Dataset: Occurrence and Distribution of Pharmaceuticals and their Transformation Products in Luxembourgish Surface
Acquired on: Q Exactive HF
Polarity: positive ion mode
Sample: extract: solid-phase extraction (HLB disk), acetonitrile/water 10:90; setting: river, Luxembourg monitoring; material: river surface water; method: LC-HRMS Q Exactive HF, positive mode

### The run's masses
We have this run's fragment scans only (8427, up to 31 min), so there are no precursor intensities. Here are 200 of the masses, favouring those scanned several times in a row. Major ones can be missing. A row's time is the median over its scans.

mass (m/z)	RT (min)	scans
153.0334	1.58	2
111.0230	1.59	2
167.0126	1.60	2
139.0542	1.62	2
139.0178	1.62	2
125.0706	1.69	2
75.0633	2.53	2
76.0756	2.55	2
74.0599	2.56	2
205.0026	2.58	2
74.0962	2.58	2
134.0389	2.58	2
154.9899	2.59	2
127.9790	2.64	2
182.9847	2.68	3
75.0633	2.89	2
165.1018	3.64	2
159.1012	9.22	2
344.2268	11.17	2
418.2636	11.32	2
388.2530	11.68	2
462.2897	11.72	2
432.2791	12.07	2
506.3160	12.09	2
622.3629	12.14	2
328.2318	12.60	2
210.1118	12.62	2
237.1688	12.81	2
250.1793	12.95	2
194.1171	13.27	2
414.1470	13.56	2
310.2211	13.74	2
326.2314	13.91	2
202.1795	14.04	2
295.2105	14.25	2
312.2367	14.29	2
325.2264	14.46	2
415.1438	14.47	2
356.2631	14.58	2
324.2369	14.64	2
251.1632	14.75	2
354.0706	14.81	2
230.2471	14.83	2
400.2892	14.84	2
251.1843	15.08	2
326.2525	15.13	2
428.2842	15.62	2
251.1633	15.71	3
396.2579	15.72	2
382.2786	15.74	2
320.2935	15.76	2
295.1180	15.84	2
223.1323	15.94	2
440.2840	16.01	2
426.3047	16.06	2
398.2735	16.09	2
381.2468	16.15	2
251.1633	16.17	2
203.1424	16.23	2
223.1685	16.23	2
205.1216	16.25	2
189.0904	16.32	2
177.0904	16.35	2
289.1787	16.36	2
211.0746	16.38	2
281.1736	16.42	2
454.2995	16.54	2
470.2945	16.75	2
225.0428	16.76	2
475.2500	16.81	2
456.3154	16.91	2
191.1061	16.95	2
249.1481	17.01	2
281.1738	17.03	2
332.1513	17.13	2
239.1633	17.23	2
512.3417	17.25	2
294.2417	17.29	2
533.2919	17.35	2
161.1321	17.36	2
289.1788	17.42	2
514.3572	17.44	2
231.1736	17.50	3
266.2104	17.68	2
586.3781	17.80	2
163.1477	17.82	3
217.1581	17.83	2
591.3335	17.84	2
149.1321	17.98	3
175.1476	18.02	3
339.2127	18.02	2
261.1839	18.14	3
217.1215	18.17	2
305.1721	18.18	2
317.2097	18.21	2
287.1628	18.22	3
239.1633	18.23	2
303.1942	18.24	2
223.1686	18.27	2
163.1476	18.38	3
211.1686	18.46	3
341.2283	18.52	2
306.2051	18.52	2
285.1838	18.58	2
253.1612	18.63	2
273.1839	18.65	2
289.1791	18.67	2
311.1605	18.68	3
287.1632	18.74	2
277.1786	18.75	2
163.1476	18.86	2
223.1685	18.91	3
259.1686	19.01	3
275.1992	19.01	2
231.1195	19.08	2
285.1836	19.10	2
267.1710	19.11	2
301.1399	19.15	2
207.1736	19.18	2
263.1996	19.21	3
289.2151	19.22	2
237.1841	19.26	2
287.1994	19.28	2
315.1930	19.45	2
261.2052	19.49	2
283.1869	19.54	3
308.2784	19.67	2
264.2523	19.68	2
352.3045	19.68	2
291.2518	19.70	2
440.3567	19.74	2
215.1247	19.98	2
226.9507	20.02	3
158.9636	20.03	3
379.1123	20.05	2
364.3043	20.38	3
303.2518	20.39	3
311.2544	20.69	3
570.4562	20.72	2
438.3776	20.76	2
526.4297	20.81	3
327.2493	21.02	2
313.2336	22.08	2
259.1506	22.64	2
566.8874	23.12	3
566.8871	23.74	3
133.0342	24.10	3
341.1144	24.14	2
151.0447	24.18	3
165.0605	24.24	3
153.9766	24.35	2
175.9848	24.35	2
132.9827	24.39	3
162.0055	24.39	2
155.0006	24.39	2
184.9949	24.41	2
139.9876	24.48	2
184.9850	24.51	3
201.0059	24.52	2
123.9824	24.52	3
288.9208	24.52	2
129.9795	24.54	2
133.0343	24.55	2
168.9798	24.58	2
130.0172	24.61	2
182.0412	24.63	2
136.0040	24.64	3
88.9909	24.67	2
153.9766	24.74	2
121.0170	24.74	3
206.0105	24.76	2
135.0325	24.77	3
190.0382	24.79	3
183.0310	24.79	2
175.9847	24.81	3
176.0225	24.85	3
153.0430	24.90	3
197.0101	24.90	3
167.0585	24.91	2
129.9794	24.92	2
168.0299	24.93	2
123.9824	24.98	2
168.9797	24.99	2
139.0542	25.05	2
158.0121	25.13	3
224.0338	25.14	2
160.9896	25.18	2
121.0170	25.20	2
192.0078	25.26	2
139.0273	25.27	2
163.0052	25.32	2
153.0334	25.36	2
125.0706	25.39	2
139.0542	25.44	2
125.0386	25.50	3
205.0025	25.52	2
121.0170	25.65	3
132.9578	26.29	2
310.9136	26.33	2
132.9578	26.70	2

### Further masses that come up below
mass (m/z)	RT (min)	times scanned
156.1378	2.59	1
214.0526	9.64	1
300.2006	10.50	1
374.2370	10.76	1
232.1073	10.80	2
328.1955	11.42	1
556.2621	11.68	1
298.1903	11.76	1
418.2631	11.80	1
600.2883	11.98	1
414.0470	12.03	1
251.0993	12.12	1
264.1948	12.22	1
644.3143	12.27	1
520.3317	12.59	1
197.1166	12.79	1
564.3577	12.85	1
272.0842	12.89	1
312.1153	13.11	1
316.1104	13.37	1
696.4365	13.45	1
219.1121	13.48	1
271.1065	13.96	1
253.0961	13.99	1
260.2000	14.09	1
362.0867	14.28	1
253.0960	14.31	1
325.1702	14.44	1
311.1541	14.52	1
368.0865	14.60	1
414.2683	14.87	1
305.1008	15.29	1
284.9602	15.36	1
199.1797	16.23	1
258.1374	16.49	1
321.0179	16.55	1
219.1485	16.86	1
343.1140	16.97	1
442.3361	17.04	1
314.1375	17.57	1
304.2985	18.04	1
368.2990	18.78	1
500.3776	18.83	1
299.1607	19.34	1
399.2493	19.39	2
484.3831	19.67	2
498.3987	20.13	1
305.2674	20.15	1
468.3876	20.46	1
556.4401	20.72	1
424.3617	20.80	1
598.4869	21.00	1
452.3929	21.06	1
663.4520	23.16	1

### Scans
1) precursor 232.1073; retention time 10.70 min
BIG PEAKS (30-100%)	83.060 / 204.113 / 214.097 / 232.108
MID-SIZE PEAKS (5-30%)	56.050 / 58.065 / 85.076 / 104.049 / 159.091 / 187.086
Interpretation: Putatively 4-Formylaminoantipyrine (C12H13N3O2, [M+H]+): Cc1c(NC=O)c(=O)n(-c2ccccc2)n1C.
Assigned peaks: 232.108 C12H14N3O2+ precursor | 214.097 C12H12N3O+ (loss of H2O) | 204.113 C11H14N3O+ (loss of CO) | 187.086 C11H11N2O+ (loss of CH3NO) | 159.091 C10H11N2+ (loss of C2H3NO2) | 104.049 C7H6N+ | 85.076 C4H9N2+ | 83.060 C4H7N2+ | 56.050 C3H6N+

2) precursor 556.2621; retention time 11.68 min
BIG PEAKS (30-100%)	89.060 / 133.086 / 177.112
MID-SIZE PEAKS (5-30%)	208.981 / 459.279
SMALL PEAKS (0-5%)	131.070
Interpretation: [M+NH4]+ of C20H42O14S; best candidate, uncertain: O=S(=O)(O)OCCOCCOCCOCCOCCOCCOCCOCCOCCOCCO.
Chance of each structure for C20H42O14S [M+NH4]+: O=S(=O)(O)OCCOCCOCCOCCOCCOCCOCCOCCOCCOCCO 63% | none of these 37%
Assigned peaks: 459.279 C20H43O11+ (loss of H3NO3S) | 177.112 C8H17O4+ | 133.086 C6H13O3+ | 131.070 C6H11O3+ | 89.060 C4H9O2+

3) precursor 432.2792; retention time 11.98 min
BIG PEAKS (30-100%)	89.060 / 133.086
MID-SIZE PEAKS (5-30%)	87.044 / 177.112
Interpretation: [M+NH4]+ of C18H38O10; best candidate, uncertain: Nonaethylene glycol, OCCOCCOCCOCCOCCOCCOCCOCCOCCO.
Chance of each structure for C18H38O10 [M+NH4]+: Nonaethylene glycol, OCCOCCOCCOCCOCCOCCOCCOCCOCCO 68% | none of these 32%
Assigned peaks: 177.112 C8H17O4+ | 133.086 C6H13O3+ | 89.060 C4H9O2+ | 87.044 C4H7O2+

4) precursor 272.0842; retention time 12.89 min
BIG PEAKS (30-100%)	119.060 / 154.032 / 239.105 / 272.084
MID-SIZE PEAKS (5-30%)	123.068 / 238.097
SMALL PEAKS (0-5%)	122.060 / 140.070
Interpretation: Likely Cc1c(CSc2nc3ccccc3[nH]2)[nH]ccc1=O (C14H13N3OS, [M+H]+).
Chance of each structure for C14H13N3OS [M+H]+: Cc1c(CSc2nc3ccccc3[nH]2)[nH]ccc1=O 72% | none of these 28%
Assigned peaks: 272.084 C14H14N3OS+ precursor | 239.105 C14H13N3O+• | 238.097 C14H12N3O+ (loss of H2S) | 154.032 C7H8NOS+ (piece *SCc1[nH]ccc(=O)c1C) | 122.060 C7H8NO+ (piece *Cc1[nH]ccc(=O)c1C) | 119.060 C7H7N2+ (piece *c1nc2ccccc2[nH]1)

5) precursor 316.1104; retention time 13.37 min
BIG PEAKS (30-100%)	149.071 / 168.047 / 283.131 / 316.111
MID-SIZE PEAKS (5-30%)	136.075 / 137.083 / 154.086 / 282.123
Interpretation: [M+H]+ of Omeprazole 4-desmethylthioether (C16H17N3O2S); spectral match. COc1ccc2[nH]c(SCc3ncc(C)c(O)c3C)nc2c1.
Assigned peaks: 316.111 C16H18N3O2S+ precursor | 283.131 C16H17N3O2+• | 282.123 C16H16N3O2+ (loss of H2S) | 168.047 C8H10NOS+ (piece *SCc1ncc(C)c(O)c1C) | 149.071 C8H9N2O+ (piece *c1nc2cc(OC)ccc2[nH]1) | 137.083 C8H11NO+• | 136.075 C8H10NO+ (piece *Cc1ncc(C)c(O)c1C)

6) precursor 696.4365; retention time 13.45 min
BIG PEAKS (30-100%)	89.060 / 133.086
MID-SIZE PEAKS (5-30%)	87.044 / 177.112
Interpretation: Likely HO-PEG15-OH, OCCOCCOCCOCCOCCOCCOCCOCCOCCOCCOCCOCCOCCOCCOCCO (C30H62O16, [M+NH4]+).
Chance of each structure for C30H62O16 [M+NH4]+: HO-PEG15-OH, OCCOCCOCCOCCOCCOCCOCCOCCOCCOCCOCCOCCOCCOCCOCCO 89% | none of these 11%
Assigned peaks: 177.112 C8H17O4+ (piece *CCOCCOCCOCCO) | 133.086 C6H13O3+ (piece *CCOCCOCCO) | 89.060 C4H9O2+ (piece *CCOCCO) | 87.044 C4H7O2+

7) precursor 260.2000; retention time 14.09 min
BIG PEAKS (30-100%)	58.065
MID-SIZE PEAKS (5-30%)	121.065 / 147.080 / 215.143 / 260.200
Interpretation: [M+H-H2O]+ of Venlafaxine (C17H27NO2); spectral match. COc1ccc(C(CN(C)C)C2(O)CCCCC2)cc1.
Assigned peaks: 260.200 C17H26NO+ precursor | 215.143 C15H19O+ (loss of C2H7N) | 147.080 C10H11O+ | 121.065 C8H9O+ | 58.065 C3H8N+ dimethyliminium

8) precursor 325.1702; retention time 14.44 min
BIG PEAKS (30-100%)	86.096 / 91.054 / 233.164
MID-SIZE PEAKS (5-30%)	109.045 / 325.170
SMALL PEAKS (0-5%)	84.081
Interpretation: Likely Citalopram, CN(C)CCCC1(c2ccc(F)cc2)OCc2cc(C#N)ccc21 (C20H21FN2O, [M+H]+). Class: Benzene and substituted derivatives.
Chance of each structure for C20H21FN2O [M+H]+: Citalopram, CN(C)CCCC1(c2ccc(F)cc2)OCc2cc(C#N)ccc21 87% | none of these 13%
Assigned peaks: 325.170 C20H22FN2O+ precursor | 109.045 C7H6F+ fluorobenzyl | 91.054 C7H7+ benzyl/tropylium | 86.096 C5H12N+ (piece *CCCN(C)C) | 84.081 C5H10N+

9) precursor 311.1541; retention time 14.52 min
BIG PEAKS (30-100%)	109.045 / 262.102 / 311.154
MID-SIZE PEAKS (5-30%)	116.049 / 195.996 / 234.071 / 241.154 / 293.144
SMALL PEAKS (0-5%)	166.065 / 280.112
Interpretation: C19H19FN2O, [M+H]+: N-desmethyl-citalopram or an isomer (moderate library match). CNCCCC1(c2ccc(F)cc2)OCc2cc(C#N)ccc21.
Assigned peaks: 311.154 C19H20FN2O+ precursor | 293.144 C19H18FN2+ (loss of H2O) | 262.102 C18H13FN+ | 234.071 C16H9FN+ | 166.065 C12H8N+ | 109.045 C7H6F+

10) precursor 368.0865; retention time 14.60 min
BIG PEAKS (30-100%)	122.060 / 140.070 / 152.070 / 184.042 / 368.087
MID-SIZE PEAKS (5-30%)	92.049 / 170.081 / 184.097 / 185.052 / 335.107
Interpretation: Level 2: Pantoprazole sulfide | C16H15F2N3O3S | [M+H]+ | COc1ccnc(CSc2nc3cc(OC(F)F)ccc3[nH]2)c1OC.
Assigned peaks: 368.087 C16H16F2N3O3S+ precursor | 335.107 C16H15F2N3O3+• | 152.070 C8H10NO2+ (piece *Cc1nccc(OC)c1OC) | 122.060 C7H8NO+ | 92.049 C6H6N+

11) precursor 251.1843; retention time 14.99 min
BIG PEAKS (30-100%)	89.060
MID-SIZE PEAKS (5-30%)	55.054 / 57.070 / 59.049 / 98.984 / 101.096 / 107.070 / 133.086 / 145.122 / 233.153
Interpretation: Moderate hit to Tetraethyleneglycol monobutyl ether, CCCCOCCOCCOCCOCCO; C12H26O5 as [M+H]+. The formula is firmer than the structure.
Assigned peaks: 145.122 C8H17O2+ | 133.086 C6H13O3+ | 107.070 C4H11O3+ | 101.096 C6H13O+ | 89.060 C4H9O2+ | 59.049 C3H7O+ | 57.070 C4H9+ | 55.054 C4H7+

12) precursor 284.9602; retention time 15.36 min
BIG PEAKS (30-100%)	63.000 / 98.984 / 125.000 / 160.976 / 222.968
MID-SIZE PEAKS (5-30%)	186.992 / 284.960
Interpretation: Putatively Tris(2-chloroethyl) phosphate (C6H12Cl3O4P, [M+H]+): ClCCOP(=O)(OCCCl)OCCCl

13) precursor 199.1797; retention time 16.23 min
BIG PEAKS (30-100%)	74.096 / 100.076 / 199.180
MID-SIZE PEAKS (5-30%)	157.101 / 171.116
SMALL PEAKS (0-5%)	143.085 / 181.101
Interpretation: Tentatively 3-cyclohexyl-1,1-diethylurea, CCN(CC)C(=O)NC1CCCCC1 or a related isomer (C11H22N2O, [M+H]+).
Chance of each structure for C11H22N2O [M+H]+: 3-cyclohexyl-1,1-diethylurea, CCN(CC)C(=O)NC1CCCCC1 27% | none of these 73%
Assigned peaks: 199.180 C11H23N2O+ precursor | 100.076 C5H10NO+ (loss of C6H13N) | 74.096 C4H12N+

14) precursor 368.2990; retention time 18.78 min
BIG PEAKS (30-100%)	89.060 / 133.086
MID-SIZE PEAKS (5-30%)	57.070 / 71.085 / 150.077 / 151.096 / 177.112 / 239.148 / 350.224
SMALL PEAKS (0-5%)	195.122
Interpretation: [M+NH4]+ of C18H38O6; best candidate, uncertain: 3,6,9,12,15-Pentaoxatricosan-1-ol, CCCCCCCCOCCOCCOCCOCCOCCO.
Chance of each structure for C18H38O6 [M+NH4]+: 3,6,9,12,15-Pentaoxatricosan-1-ol, CCCCCCCCOCCOCCOCCOCCOCCO 69% | none of these 31%
Assigned peaks: 239.148 C10H23O6+ | 195.122 C8H19O5+ | 177.112 C8H17O4+ | 151.096 C6H15O4+ | 133.086 C6H13O3+ | 89.060 C4H9O2+ | 71.085 C5H11+ | 57.070 C4H9+

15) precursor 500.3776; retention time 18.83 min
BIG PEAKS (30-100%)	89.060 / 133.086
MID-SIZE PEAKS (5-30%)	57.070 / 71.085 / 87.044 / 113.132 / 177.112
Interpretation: [M+NH4]+ of C24H50O9; best candidate, uncertain: CCCCCCCCOCCOCCOCCOCCOCCOCCOCCOCCO. Class: Organooxygen compounds.
Chance of each structure for C24H50O9 [M+NH4]+: CCCCCCCCOCCOCCOCCOCCOCCOCCOCCOCCO 65% | none of these 35%
Assigned peaks: 177.112 C8H17O4+ | 133.086 C6H13O3+ | 113.132 C8H17+ | 89.060 C4H9O2+ | 87.044 C4H7O2+ | 71.085 C5H11+ | 57.070 C4H9+

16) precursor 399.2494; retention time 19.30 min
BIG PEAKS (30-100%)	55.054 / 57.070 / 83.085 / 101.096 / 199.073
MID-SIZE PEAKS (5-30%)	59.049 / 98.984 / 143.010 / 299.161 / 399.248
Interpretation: [M+H]+ of Tri(butoxyethyl)phosphate (C18H39O7P); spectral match. CCCCOCCOP(=O)(OCCOCCCC)OCCOCCCC.
Assigned peaks: 399.248 C18H40O7P+ precursor | 299.161 C12H28O6P+ | 199.073 C6H16O5P+ | 143.010 C2H8O5P+ | 101.096 C6H13O+ | 98.984 H4O4P+ | 83.085 C6H11+ | 59.049 C3H7O+ | 57.070 C4H9+ | 55.054 C4H7+

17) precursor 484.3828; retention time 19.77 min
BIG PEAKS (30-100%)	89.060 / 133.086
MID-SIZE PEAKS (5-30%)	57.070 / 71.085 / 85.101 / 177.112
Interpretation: Tentatively CCCCCCCCCCOCCOCCOCCOCCOCCOCCOCCO or a related isomer (C24H50O8, [M+NH4]+).
Assigned peaks: 177.112 C8H17O4+ | 133.086 C6H13O3+ | 89.060 C4H9O2+ | 85.101 C6H13+ | 71.085 C5H11+ | 57.070 C4H9+

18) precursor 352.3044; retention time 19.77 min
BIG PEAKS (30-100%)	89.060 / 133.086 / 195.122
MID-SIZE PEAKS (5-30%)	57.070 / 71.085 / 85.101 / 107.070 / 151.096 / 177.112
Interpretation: Tentatively 2-[2-[2-(2-decoxyethoxy)ethoxy]ethoxy]ethanol, CCCCCCCCCCOCCOCCOCCOCCO or a related isomer (C18H38O5, [M+NH4]+).
Assigned peaks: 195.122 C8H19O5+ | 151.096 C6H15O4+ | 107.070 C4H11O3+ | 85.101 C6H13+ | 71.085 C5H11+ | 57.070 C4H9+

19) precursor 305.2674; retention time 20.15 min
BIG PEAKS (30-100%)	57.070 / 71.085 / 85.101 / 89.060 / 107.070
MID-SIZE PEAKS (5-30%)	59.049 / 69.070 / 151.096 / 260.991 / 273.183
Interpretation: Tentatively 2-[2-(2-undecoxyethoxy)ethoxy]ethanol, CCCCCCCCCCCOCCOCCOCCO or a related isomer (C17H36O4, [M+H]+).
Chance of each structure for C17H36O4 [M+H]+: 2-[2-(2-undecoxyethoxy)ethoxy]ethanol, CCCCCCCCCCCOCCOCCOCCO 30% | 2-[2-[2-(8-methyldecoxy)ethoxy]ethoxy]ethanol, CCC(C)CCCCCCCOCCOCCOCCO 3% | none of these 67%
Assigned peaks: 151.096 C6H15O4+ | 107.070 C4H11O3+ | 85.101 C6H13+ | 71.085 C5H11+ | 69.070 C5H9+ | 59.049 C3H7O+ | 57.070 C4H9+

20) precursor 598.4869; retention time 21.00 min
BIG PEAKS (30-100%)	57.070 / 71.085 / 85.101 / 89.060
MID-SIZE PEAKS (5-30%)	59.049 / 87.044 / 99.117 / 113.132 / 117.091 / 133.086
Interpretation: Tentatively CCCCCCCCCCCCCCCOCCOCCOCCOCCOCCOCCOCCOCCO or a related isomer (C31H64O9, [M+NH4]+).
Assigned peaks: 117.091 C6H13O2+ | 113.132 C8H17+ | 99.117 C7H15+ | 87.044 C4H7O2+ | 85.101 C6H13+ | 71.085 C5H11+ | 59.049 C3H7O+ | 57.070 C4H9+

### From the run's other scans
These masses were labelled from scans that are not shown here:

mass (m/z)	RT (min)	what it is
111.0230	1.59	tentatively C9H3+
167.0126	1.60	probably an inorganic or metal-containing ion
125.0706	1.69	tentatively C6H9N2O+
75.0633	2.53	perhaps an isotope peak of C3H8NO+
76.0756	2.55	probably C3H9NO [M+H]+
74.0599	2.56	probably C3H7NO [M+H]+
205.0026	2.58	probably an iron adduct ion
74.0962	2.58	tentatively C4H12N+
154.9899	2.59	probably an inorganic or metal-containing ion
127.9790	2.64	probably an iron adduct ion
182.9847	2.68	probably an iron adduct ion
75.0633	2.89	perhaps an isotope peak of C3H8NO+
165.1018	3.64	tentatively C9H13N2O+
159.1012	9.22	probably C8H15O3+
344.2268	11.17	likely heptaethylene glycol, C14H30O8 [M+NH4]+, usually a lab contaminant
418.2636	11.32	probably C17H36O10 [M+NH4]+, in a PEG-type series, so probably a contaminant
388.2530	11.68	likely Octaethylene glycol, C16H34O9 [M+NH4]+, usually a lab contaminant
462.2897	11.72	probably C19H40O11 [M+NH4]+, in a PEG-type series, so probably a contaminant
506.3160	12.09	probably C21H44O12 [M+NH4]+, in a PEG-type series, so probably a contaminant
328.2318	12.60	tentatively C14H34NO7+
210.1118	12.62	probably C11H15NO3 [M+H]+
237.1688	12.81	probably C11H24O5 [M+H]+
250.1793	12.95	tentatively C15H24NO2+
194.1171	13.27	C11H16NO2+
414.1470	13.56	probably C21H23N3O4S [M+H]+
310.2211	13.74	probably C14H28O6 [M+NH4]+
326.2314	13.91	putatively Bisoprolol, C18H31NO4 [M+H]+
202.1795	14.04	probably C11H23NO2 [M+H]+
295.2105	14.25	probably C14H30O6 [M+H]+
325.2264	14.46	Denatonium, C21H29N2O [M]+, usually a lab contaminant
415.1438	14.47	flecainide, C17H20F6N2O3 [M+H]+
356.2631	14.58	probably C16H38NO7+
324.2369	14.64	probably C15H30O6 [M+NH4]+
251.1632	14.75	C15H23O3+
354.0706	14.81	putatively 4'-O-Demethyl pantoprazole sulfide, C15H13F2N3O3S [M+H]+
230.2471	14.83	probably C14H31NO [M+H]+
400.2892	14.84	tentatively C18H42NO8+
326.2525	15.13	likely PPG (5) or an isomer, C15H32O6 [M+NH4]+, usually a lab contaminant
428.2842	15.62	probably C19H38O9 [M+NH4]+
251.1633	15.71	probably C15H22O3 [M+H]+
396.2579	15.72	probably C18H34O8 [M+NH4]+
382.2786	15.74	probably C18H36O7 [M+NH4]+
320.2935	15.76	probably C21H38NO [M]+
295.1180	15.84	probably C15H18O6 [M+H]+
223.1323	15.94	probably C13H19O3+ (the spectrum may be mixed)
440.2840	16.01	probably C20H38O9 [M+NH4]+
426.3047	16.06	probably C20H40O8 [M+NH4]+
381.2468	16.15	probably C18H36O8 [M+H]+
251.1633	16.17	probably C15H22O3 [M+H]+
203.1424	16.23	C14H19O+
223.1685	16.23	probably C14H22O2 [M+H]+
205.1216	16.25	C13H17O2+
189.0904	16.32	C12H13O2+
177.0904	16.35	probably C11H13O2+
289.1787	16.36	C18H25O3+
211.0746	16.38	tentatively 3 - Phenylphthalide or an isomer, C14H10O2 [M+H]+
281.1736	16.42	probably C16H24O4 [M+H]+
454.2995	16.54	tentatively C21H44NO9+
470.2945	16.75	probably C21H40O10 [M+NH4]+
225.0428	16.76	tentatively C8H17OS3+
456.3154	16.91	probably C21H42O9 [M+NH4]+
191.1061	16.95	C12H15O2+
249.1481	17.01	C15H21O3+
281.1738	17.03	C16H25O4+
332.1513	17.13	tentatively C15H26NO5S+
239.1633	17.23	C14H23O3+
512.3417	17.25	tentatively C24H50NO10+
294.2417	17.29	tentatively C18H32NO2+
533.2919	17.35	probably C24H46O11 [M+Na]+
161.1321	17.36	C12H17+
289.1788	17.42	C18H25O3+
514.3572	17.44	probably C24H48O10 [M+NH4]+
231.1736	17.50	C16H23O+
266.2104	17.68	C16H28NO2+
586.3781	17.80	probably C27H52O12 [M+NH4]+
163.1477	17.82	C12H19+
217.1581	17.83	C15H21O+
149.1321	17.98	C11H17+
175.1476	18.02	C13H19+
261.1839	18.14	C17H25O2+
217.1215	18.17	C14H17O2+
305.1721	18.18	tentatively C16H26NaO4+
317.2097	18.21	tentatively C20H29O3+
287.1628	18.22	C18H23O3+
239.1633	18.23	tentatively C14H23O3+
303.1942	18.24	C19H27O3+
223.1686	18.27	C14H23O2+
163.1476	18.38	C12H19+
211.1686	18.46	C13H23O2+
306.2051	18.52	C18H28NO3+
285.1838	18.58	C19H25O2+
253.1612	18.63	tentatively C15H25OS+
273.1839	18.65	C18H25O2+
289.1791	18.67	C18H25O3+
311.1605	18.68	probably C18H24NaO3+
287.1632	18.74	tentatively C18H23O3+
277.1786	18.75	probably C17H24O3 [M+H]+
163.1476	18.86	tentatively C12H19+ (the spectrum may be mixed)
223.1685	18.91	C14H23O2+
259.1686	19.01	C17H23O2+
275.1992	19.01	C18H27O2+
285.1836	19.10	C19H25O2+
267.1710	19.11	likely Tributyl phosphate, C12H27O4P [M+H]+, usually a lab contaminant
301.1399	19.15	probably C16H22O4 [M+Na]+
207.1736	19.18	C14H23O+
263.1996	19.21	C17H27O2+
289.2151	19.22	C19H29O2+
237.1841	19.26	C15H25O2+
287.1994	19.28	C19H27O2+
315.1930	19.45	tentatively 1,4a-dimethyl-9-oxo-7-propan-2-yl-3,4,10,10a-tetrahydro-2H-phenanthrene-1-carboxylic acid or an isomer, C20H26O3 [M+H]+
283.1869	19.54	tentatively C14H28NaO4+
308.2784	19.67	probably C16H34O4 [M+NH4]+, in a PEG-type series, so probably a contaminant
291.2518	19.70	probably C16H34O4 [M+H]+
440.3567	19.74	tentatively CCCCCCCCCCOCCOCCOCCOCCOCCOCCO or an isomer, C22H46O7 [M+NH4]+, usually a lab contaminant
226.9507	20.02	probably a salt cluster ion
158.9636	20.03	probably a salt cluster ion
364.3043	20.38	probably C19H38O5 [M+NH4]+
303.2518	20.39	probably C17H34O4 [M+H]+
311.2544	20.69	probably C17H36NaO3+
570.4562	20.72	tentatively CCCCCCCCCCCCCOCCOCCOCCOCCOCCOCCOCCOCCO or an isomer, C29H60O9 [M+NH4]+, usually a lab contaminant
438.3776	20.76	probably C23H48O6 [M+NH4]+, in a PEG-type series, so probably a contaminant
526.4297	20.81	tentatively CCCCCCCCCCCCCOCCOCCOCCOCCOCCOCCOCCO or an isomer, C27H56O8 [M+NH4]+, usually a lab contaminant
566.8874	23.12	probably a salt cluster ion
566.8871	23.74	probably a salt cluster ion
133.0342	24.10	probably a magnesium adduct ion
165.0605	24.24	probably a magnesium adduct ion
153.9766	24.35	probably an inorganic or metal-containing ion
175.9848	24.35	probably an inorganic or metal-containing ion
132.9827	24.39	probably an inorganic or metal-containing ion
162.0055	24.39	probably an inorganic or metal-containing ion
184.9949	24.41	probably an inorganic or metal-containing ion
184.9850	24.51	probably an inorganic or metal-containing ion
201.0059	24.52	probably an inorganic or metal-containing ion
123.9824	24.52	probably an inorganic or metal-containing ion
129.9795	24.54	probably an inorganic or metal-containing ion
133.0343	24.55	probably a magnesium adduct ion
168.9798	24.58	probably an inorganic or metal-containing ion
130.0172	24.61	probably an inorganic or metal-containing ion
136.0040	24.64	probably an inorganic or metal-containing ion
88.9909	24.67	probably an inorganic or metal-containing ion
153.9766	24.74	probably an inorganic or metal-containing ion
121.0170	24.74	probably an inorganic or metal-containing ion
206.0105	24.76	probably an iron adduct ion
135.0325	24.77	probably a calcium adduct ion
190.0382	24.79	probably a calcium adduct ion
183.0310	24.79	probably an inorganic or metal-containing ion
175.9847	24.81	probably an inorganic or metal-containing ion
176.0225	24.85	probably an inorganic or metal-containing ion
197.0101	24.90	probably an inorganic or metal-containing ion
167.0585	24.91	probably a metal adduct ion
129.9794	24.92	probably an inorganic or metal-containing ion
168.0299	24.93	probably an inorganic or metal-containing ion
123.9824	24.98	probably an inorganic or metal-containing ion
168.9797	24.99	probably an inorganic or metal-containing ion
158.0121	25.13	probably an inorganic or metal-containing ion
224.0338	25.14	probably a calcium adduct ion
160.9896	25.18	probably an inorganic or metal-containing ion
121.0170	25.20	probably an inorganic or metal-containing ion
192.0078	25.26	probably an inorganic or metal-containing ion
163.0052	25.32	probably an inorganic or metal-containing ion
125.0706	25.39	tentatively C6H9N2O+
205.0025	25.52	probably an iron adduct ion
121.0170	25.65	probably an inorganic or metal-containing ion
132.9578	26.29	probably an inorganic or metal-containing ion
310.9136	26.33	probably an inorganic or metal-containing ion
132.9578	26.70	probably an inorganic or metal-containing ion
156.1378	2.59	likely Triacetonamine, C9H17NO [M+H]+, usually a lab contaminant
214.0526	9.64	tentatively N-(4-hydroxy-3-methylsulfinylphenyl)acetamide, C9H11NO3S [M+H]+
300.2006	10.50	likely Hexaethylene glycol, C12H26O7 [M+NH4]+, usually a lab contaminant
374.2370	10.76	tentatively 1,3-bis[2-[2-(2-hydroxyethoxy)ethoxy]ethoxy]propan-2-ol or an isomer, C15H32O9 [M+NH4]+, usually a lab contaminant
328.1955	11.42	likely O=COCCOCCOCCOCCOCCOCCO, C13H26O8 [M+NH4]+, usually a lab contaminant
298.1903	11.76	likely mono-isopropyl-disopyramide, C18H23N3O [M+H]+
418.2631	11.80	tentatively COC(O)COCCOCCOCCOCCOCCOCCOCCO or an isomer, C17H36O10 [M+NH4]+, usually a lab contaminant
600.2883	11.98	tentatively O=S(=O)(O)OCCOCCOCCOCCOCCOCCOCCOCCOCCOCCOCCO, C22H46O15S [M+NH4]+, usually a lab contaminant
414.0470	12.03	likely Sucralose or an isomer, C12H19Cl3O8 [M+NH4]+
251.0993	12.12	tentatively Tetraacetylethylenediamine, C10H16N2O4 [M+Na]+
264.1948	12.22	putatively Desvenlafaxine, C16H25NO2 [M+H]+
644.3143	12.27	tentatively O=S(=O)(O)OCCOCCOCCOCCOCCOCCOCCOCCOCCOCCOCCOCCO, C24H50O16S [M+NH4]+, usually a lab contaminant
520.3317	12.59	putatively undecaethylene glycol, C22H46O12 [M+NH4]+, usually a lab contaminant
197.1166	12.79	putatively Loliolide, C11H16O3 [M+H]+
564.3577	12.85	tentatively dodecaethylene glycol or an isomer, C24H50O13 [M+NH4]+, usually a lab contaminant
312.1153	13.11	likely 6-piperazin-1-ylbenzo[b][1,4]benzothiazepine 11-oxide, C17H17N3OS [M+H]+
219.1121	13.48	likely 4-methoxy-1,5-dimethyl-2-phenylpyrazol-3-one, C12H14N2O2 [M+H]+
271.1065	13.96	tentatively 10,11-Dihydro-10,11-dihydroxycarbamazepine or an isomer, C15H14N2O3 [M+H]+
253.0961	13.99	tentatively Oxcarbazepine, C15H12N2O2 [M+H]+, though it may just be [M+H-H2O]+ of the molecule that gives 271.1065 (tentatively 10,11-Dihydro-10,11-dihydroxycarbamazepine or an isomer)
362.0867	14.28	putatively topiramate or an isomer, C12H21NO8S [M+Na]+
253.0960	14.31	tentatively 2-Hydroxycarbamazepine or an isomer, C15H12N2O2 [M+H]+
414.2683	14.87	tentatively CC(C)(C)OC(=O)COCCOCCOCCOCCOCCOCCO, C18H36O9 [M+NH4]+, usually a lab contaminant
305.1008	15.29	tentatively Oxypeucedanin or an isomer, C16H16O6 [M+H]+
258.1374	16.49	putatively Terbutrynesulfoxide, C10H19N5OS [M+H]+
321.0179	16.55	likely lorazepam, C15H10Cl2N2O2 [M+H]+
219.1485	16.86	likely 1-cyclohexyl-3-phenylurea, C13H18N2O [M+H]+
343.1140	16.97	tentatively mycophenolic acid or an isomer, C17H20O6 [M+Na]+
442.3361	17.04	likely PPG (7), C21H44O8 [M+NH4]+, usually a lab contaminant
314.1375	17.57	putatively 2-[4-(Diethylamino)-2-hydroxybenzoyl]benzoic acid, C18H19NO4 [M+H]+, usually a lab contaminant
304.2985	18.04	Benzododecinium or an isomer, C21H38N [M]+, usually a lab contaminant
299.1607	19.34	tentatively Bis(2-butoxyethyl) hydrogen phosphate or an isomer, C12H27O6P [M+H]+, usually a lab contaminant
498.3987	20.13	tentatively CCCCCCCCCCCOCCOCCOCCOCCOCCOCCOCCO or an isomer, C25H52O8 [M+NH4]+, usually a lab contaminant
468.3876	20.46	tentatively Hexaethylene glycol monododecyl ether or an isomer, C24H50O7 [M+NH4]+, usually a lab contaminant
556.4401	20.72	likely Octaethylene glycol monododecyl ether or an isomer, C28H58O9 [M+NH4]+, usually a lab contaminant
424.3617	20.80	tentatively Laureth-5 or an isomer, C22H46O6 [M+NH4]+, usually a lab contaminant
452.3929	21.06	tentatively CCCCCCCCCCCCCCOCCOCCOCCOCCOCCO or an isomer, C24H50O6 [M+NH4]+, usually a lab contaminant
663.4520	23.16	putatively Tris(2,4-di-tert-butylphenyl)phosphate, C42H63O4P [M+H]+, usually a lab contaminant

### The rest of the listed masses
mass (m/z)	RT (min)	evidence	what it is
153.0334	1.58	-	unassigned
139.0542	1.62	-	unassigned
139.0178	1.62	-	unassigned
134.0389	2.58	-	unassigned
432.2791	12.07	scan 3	tentatively Nonaethylene glycol, C18H38O10 [M+NH4]+, usually a lab contaminant
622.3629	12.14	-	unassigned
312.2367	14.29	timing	probably [M+NH4]+ of the molecule that gives 295.2105 (C14H30O6)
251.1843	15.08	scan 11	tentatively Tetraethyleneglycol monobutyl ether or an isomer, C12H26O5 [M+H]+, usually a lab contaminant
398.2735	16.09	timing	probably [M+NH4]+ of the molecule that gives 381.2468 (C18H36O8)
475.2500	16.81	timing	probably [M+Na]+ of the molecule that gives 470.2945 (C21H40O10)
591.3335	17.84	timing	probably [M+Na]+ of the molecule that gives 586.3781 (C27H52O12)
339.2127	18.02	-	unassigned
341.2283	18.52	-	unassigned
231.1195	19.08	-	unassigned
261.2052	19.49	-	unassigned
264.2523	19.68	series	likely an ethoxylated polymer, one of a series 44.026 Da apart in neutral mass
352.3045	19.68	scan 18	tentatively 2-[2-[2-(2-decoxyethoxy)ethoxy]ethoxy]ethanol or an isomer, C18H38O5 [M+NH4]+, usually a lab contaminant
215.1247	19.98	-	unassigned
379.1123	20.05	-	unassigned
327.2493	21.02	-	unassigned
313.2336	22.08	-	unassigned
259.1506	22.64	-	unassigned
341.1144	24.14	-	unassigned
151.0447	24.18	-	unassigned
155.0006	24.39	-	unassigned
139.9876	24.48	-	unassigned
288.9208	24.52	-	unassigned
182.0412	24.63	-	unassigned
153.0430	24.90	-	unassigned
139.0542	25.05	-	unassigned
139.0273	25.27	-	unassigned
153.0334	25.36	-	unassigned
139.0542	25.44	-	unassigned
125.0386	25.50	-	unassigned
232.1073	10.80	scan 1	putatively 4-Formylaminoantipyrine, C12H13N3O2 [M+H]+
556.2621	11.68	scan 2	tentatively O=S(=O)(O)OCCOCCOCCOCCOCCOCCOCCOCCOCCOCCO, C20H42O14S [M+NH4]+, usually a lab contaminant
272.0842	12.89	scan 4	likely Cc1c(CSc2nc3ccccc3[nH]2)[nH]ccc1=O, C14H13N3OS [M+H]+
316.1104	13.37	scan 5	putatively Omeprazole 4-desmethylthioether, C16H17N3O2S [M+H]+
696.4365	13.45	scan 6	likely HO-PEG15-OH, C30H62O16 [M+NH4]+, usually a lab contaminant
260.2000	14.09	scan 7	putatively Venlafaxine, C17H27NO2 [M+H-H2O]+
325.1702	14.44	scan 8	likely Citalopram, C20H21FN2O [M+H]+
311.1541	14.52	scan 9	tentatively N-desmethyl-citalopram or an isomer, C19H19FN2O [M+H]+
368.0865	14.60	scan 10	putatively Pantoprazole sulfide, C16H15F2N3O3S [M+H]+
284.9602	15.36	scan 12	putatively Tris(2-chloroethyl) phosphate, C6H12Cl3O4P [M+H]+, usually a lab contaminant
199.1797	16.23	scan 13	tentatively 3-cyclohexyl-1,1-diethylurea or an isomer, C11H22N2O [M+H]+
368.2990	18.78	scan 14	tentatively 3,6,9,12,15-Pentaoxatricosan-1-ol, C18H38O6 [M+NH4]+, usually a lab contaminant
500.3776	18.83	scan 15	tentatively CCCCCCCCOCCOCCOCCOCCOCCOCCOCCOCCO, C24H50O9 [M+NH4]+, usually a lab contaminant
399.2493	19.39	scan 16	putatively Tri(butoxyethyl)phosphate, C18H39O7P [M+H]+, usually a lab contaminant
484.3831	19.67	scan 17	tentatively CCCCCCCCCCOCCOCCOCCOCCOCCOCCOCCO or an isomer, C24H50O8 [M+NH4]+, usually a lab contaminant
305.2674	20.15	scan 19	tentatively 2-[2-(2-undecoxyethoxy)ethoxy]ethanol or an isomer, C17H36O4 [M+H]+, usually a lab contaminant
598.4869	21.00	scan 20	tentatively CCCCCCCCCCCCCCCOCCOCCOCCOCCOCCOCCOCCOCCO or an isomer, C31H64O9 [M+NH4]+, usually a lab contaminant

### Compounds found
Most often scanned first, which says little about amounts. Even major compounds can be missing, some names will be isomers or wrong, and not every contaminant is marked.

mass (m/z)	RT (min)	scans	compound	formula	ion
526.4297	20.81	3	tentatively CCCCCCCCCCCCCOCCOCCOCCOCCOCCOCCOCCO or an isomer, usually a lab contaminant	C27H56O8	[M+NH4]+
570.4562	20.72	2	tentatively CCCCCCCCCCCCCOCCOCCOCCOCCOCCOCCOCCOCCO or an isomer, usually a lab contaminant	C29H60O9	[M+NH4]+
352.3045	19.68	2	tentatively 2-[2-[2-(2-decoxyethoxy)ethoxy]ethoxy]ethanol or an isomer, usually a lab contaminant	C18H38O5	[M+NH4]+
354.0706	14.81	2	putatively 4'-O-Demethyl pantoprazole sulfide	C15H13F2N3O3S	[M+H]+
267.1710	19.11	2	likely Tributyl phosphate, usually a lab contaminant	C12H27O4P	[M+H]+
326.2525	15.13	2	likely PPG (5) or an isomer, usually a lab contaminant	C15H32O6	[M+NH4]+
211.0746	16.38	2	tentatively 3 - Phenylphthalide or an isomer	C14H10O2	[M+H]+
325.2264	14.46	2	Denatonium, usually a lab contaminant	C21H29N2O	[M]+
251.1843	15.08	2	tentatively Tetraethyleneglycol monobutyl ether or an isomer, usually a lab contaminant	C12H26O5	[M+H]+
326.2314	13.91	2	putatively Bisoprolol	C18H31NO4	[M+H]+
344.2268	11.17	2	likely heptaethylene glycol, usually a lab contaminant	C14H30O8	[M+NH4]+
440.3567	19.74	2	tentatively CCCCCCCCCCOCCOCCOCCOCCOCCOCCO or an isomer, usually a lab contaminant	C22H46O7	[M+NH4]+
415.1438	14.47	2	flecainide	C17H20F6N2O3	[M+H]+
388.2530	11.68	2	likely Octaethylene glycol, usually a lab contaminant	C16H34O9	[M+NH4]+
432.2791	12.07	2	tentatively Nonaethylene glycol, usually a lab contaminant	C18H38O10	[M+NH4]+
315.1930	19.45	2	tentatively 1,4a-dimethyl-9-oxo-7-propan-2-yl-3,4,10,10a-tetrahydro-2H-phenanthrene-1-carboxylic acid or an isomer	C20H26O3	[M+H]+
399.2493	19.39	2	putatively Tri(butoxyethyl)phosphate, usually a lab contaminant	C18H39O7P	[M+H]+
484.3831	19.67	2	tentatively CCCCCCCCCCOCCOCCOCCOCCOCCOCCOCCO or an isomer, usually a lab contaminant	C24H50O8	[M+NH4]+
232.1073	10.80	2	putatively 4-Formylaminoantipyrine	C12H13N3O2	[M+H]+
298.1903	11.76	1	likely mono-isopropyl-disopyramide	C18H23N3O	[M+H]+
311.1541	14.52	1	tentatively N-desmethyl-citalopram or an isomer	C19H19FN2O	[M+H]+
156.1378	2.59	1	likely Triacetonamine, usually a lab contaminant	C9H17NO	[M+H]+
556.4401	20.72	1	likely Octaethylene glycol monododecyl ether or an isomer, usually a lab contaminant	C28H58O9	[M+NH4]+
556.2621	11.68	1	tentatively O=S(=O)(O)OCCOCCOCCOCCOCCOCCOCCOCCOCCOCCO, usually a lab contaminant	C20H42O14S	[M+NH4]+
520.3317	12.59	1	putatively undecaethylene glycol, usually a lab contaminant	C22H46O12	[M+NH4]+
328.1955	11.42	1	likely O=COCCOCCOCCOCCOCCOCCO, usually a lab contaminant	C13H26O8	[M+NH4]+
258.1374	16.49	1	putatively Terbutrynesulfoxide	C10H19N5OS	[M+H]+
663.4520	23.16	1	putatively Tris(2,4-di-tert-butylphenyl)phosphate, usually a lab contaminant	C42H63O4P	[M+H]+
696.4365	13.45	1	likely HO-PEG15-OH, usually a lab contaminant	C30H62O16	[M+NH4]+
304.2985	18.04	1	Benzododecinium or an isomer, usually a lab contaminant	C21H38N	[M]+
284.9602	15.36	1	putatively Tris(2-chloroethyl) phosphate, usually a lab contaminant	C6H12Cl3O4P	[M+H]+
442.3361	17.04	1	likely PPG (7), usually a lab contaminant	C21H44O8	[M+NH4]+
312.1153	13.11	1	likely 6-piperazin-1-ylbenzo[b][1,4]benzothiazepine 11-oxide	C17H17N3OS	[M+H]+
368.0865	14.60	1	putatively Pantoprazole sulfide	C16H15F2N3O3S	[M+H]+
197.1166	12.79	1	putatively Loliolide	C11H16O3	[M+H]+
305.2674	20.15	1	tentatively 2-[2-(2-undecoxyethoxy)ethoxy]ethanol or an isomer, usually a lab contaminant	C17H36O4	[M+H]+
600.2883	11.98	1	tentatively O=S(=O)(O)OCCOCCOCCOCCOCCOCCOCCOCCOCCOCCOCCO, usually a lab contaminant	C22H46O15S	[M+NH4]+
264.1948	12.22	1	putatively Desvenlafaxine	C16H25NO2	[M+H]+
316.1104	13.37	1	putatively Omeprazole 4-desmethylthioether	C16H17N3O2S	[M+H]+
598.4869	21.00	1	tentatively CCCCCCCCCCCCCCCOCCOCCOCCOCCOCCOCCOCCOCCO or an isomer, usually a lab contaminant	C31H64O9	[M+NH4]+
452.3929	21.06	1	tentatively CCCCCCCCCCCCCCOCCOCCOCCOCCOCCO or an isomer, usually a lab contaminant	C24H50O6	[M+NH4]+
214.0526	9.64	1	tentatively N-(4-hydroxy-3-methylsulfinylphenyl)acetamide	C9H11NO3S	[M+H]+
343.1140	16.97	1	tentatively mycophenolic acid or an isomer	C17H20O6	[M+Na]+
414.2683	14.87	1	tentatively CC(C)(C)OC(=O)COCCOCCOCCOCCOCCOCCO, usually a lab contaminant	C18H36O9	[M+NH4]+
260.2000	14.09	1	putatively Venlafaxine	C17H27NO2	[M+H-H2O]+
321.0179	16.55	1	likely lorazepam	C15H10Cl2N2O2	[M+H]+
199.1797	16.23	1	tentatively 3-cyclohexyl-1,1-diethylurea or an isomer	C11H22N2O	[M+H]+
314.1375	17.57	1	putatively 2-[4-(Diethylamino)-2-hydroxybenzoyl]benzoic acid, usually a lab contaminant	C18H19NO4	[M+H]+
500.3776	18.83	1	tentatively CCCCCCCCOCCOCCOCCOCCOCCOCCOCCOCCO, usually a lab contaminant	C24H50O9	[M+NH4]+
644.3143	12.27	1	tentatively O=S(=O)(O)OCCOCCOCCOCCOCCOCCOCCOCCOCCOCCOCCOCCO, usually a lab contaminant	C24H50O16S	[M+NH4]+
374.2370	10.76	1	tentatively 1,3-bis[2-[2-(2-hydroxyethoxy)ethoxy]ethoxy]propan-2-ol or an isomer, usually a lab contaminant	C15H32O9	[M+NH4]+
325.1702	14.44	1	likely Citalopram	C20H21FN2O	[M+H]+
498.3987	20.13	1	tentatively CCCCCCCCCCCOCCOCCOCCOCCOCCOCCOCCO or an isomer, usually a lab contaminant	C25H52O8	[M+NH4]+
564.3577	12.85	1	tentatively dodecaethylene glycol or an isomer, usually a lab contaminant	C24H50O13	[M+NH4]+
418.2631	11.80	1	tentatively COC(O)COCCOCCOCCOCCOCCOCCOCCO or an isomer, usually a lab contaminant	C17H36O10	[M+NH4]+
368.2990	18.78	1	tentatively 3,6,9,12,15-Pentaoxatricosan-1-ol, usually a lab contaminant	C18H38O6	[M+NH4]+
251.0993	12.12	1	tentatively Tetraacetylethylenediamine	C10H16N2O4	[M+Na]+
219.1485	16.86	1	likely 1-cyclohexyl-3-phenylurea	C13H18N2O	[M+H]+
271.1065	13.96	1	tentatively 10,11-Dihydro-10,11-dihydroxycarbamazepine or an isomer	C15H14N2O3	[M+H]+
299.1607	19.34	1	tentatively Bis(2-butoxyethyl) hydrogen phosphate or an isomer, usually a lab contaminant	C12H27O6P	[M+H]+
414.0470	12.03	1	likely Sucralose or an isomer	C12H19Cl3O8	[M+NH4]+
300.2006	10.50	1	likely Hexaethylene glycol, usually a lab contaminant	C12H26O7	[M+NH4]+
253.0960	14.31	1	tentatively 2-Hydroxycarbamazepine or an isomer	C15H12N2O2	[M+H]+
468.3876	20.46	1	tentatively Hexaethylene glycol monododecyl ether or an isomer, usually a lab contaminant	C24H50O7	[M+NH4]+
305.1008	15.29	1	tentatively Oxypeucedanin or an isomer	C16H16O6	[M+H]+
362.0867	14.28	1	putatively topiramate or an isomer	C12H21NO8S	[M+Na]+
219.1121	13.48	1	likely 4-methoxy-1,5-dimethyl-2-phenylpyrazol-3-one	C12H14N2O2	[M+H]+
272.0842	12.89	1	likely Cc1c(CSc2nc3ccccc3[nH]2)[nH]ccc1=O	C14H13N3OS	[M+H]+
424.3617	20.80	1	tentatively Laureth-5 or an isomer, usually a lab contaminant	C22H46O6	[M+NH4]+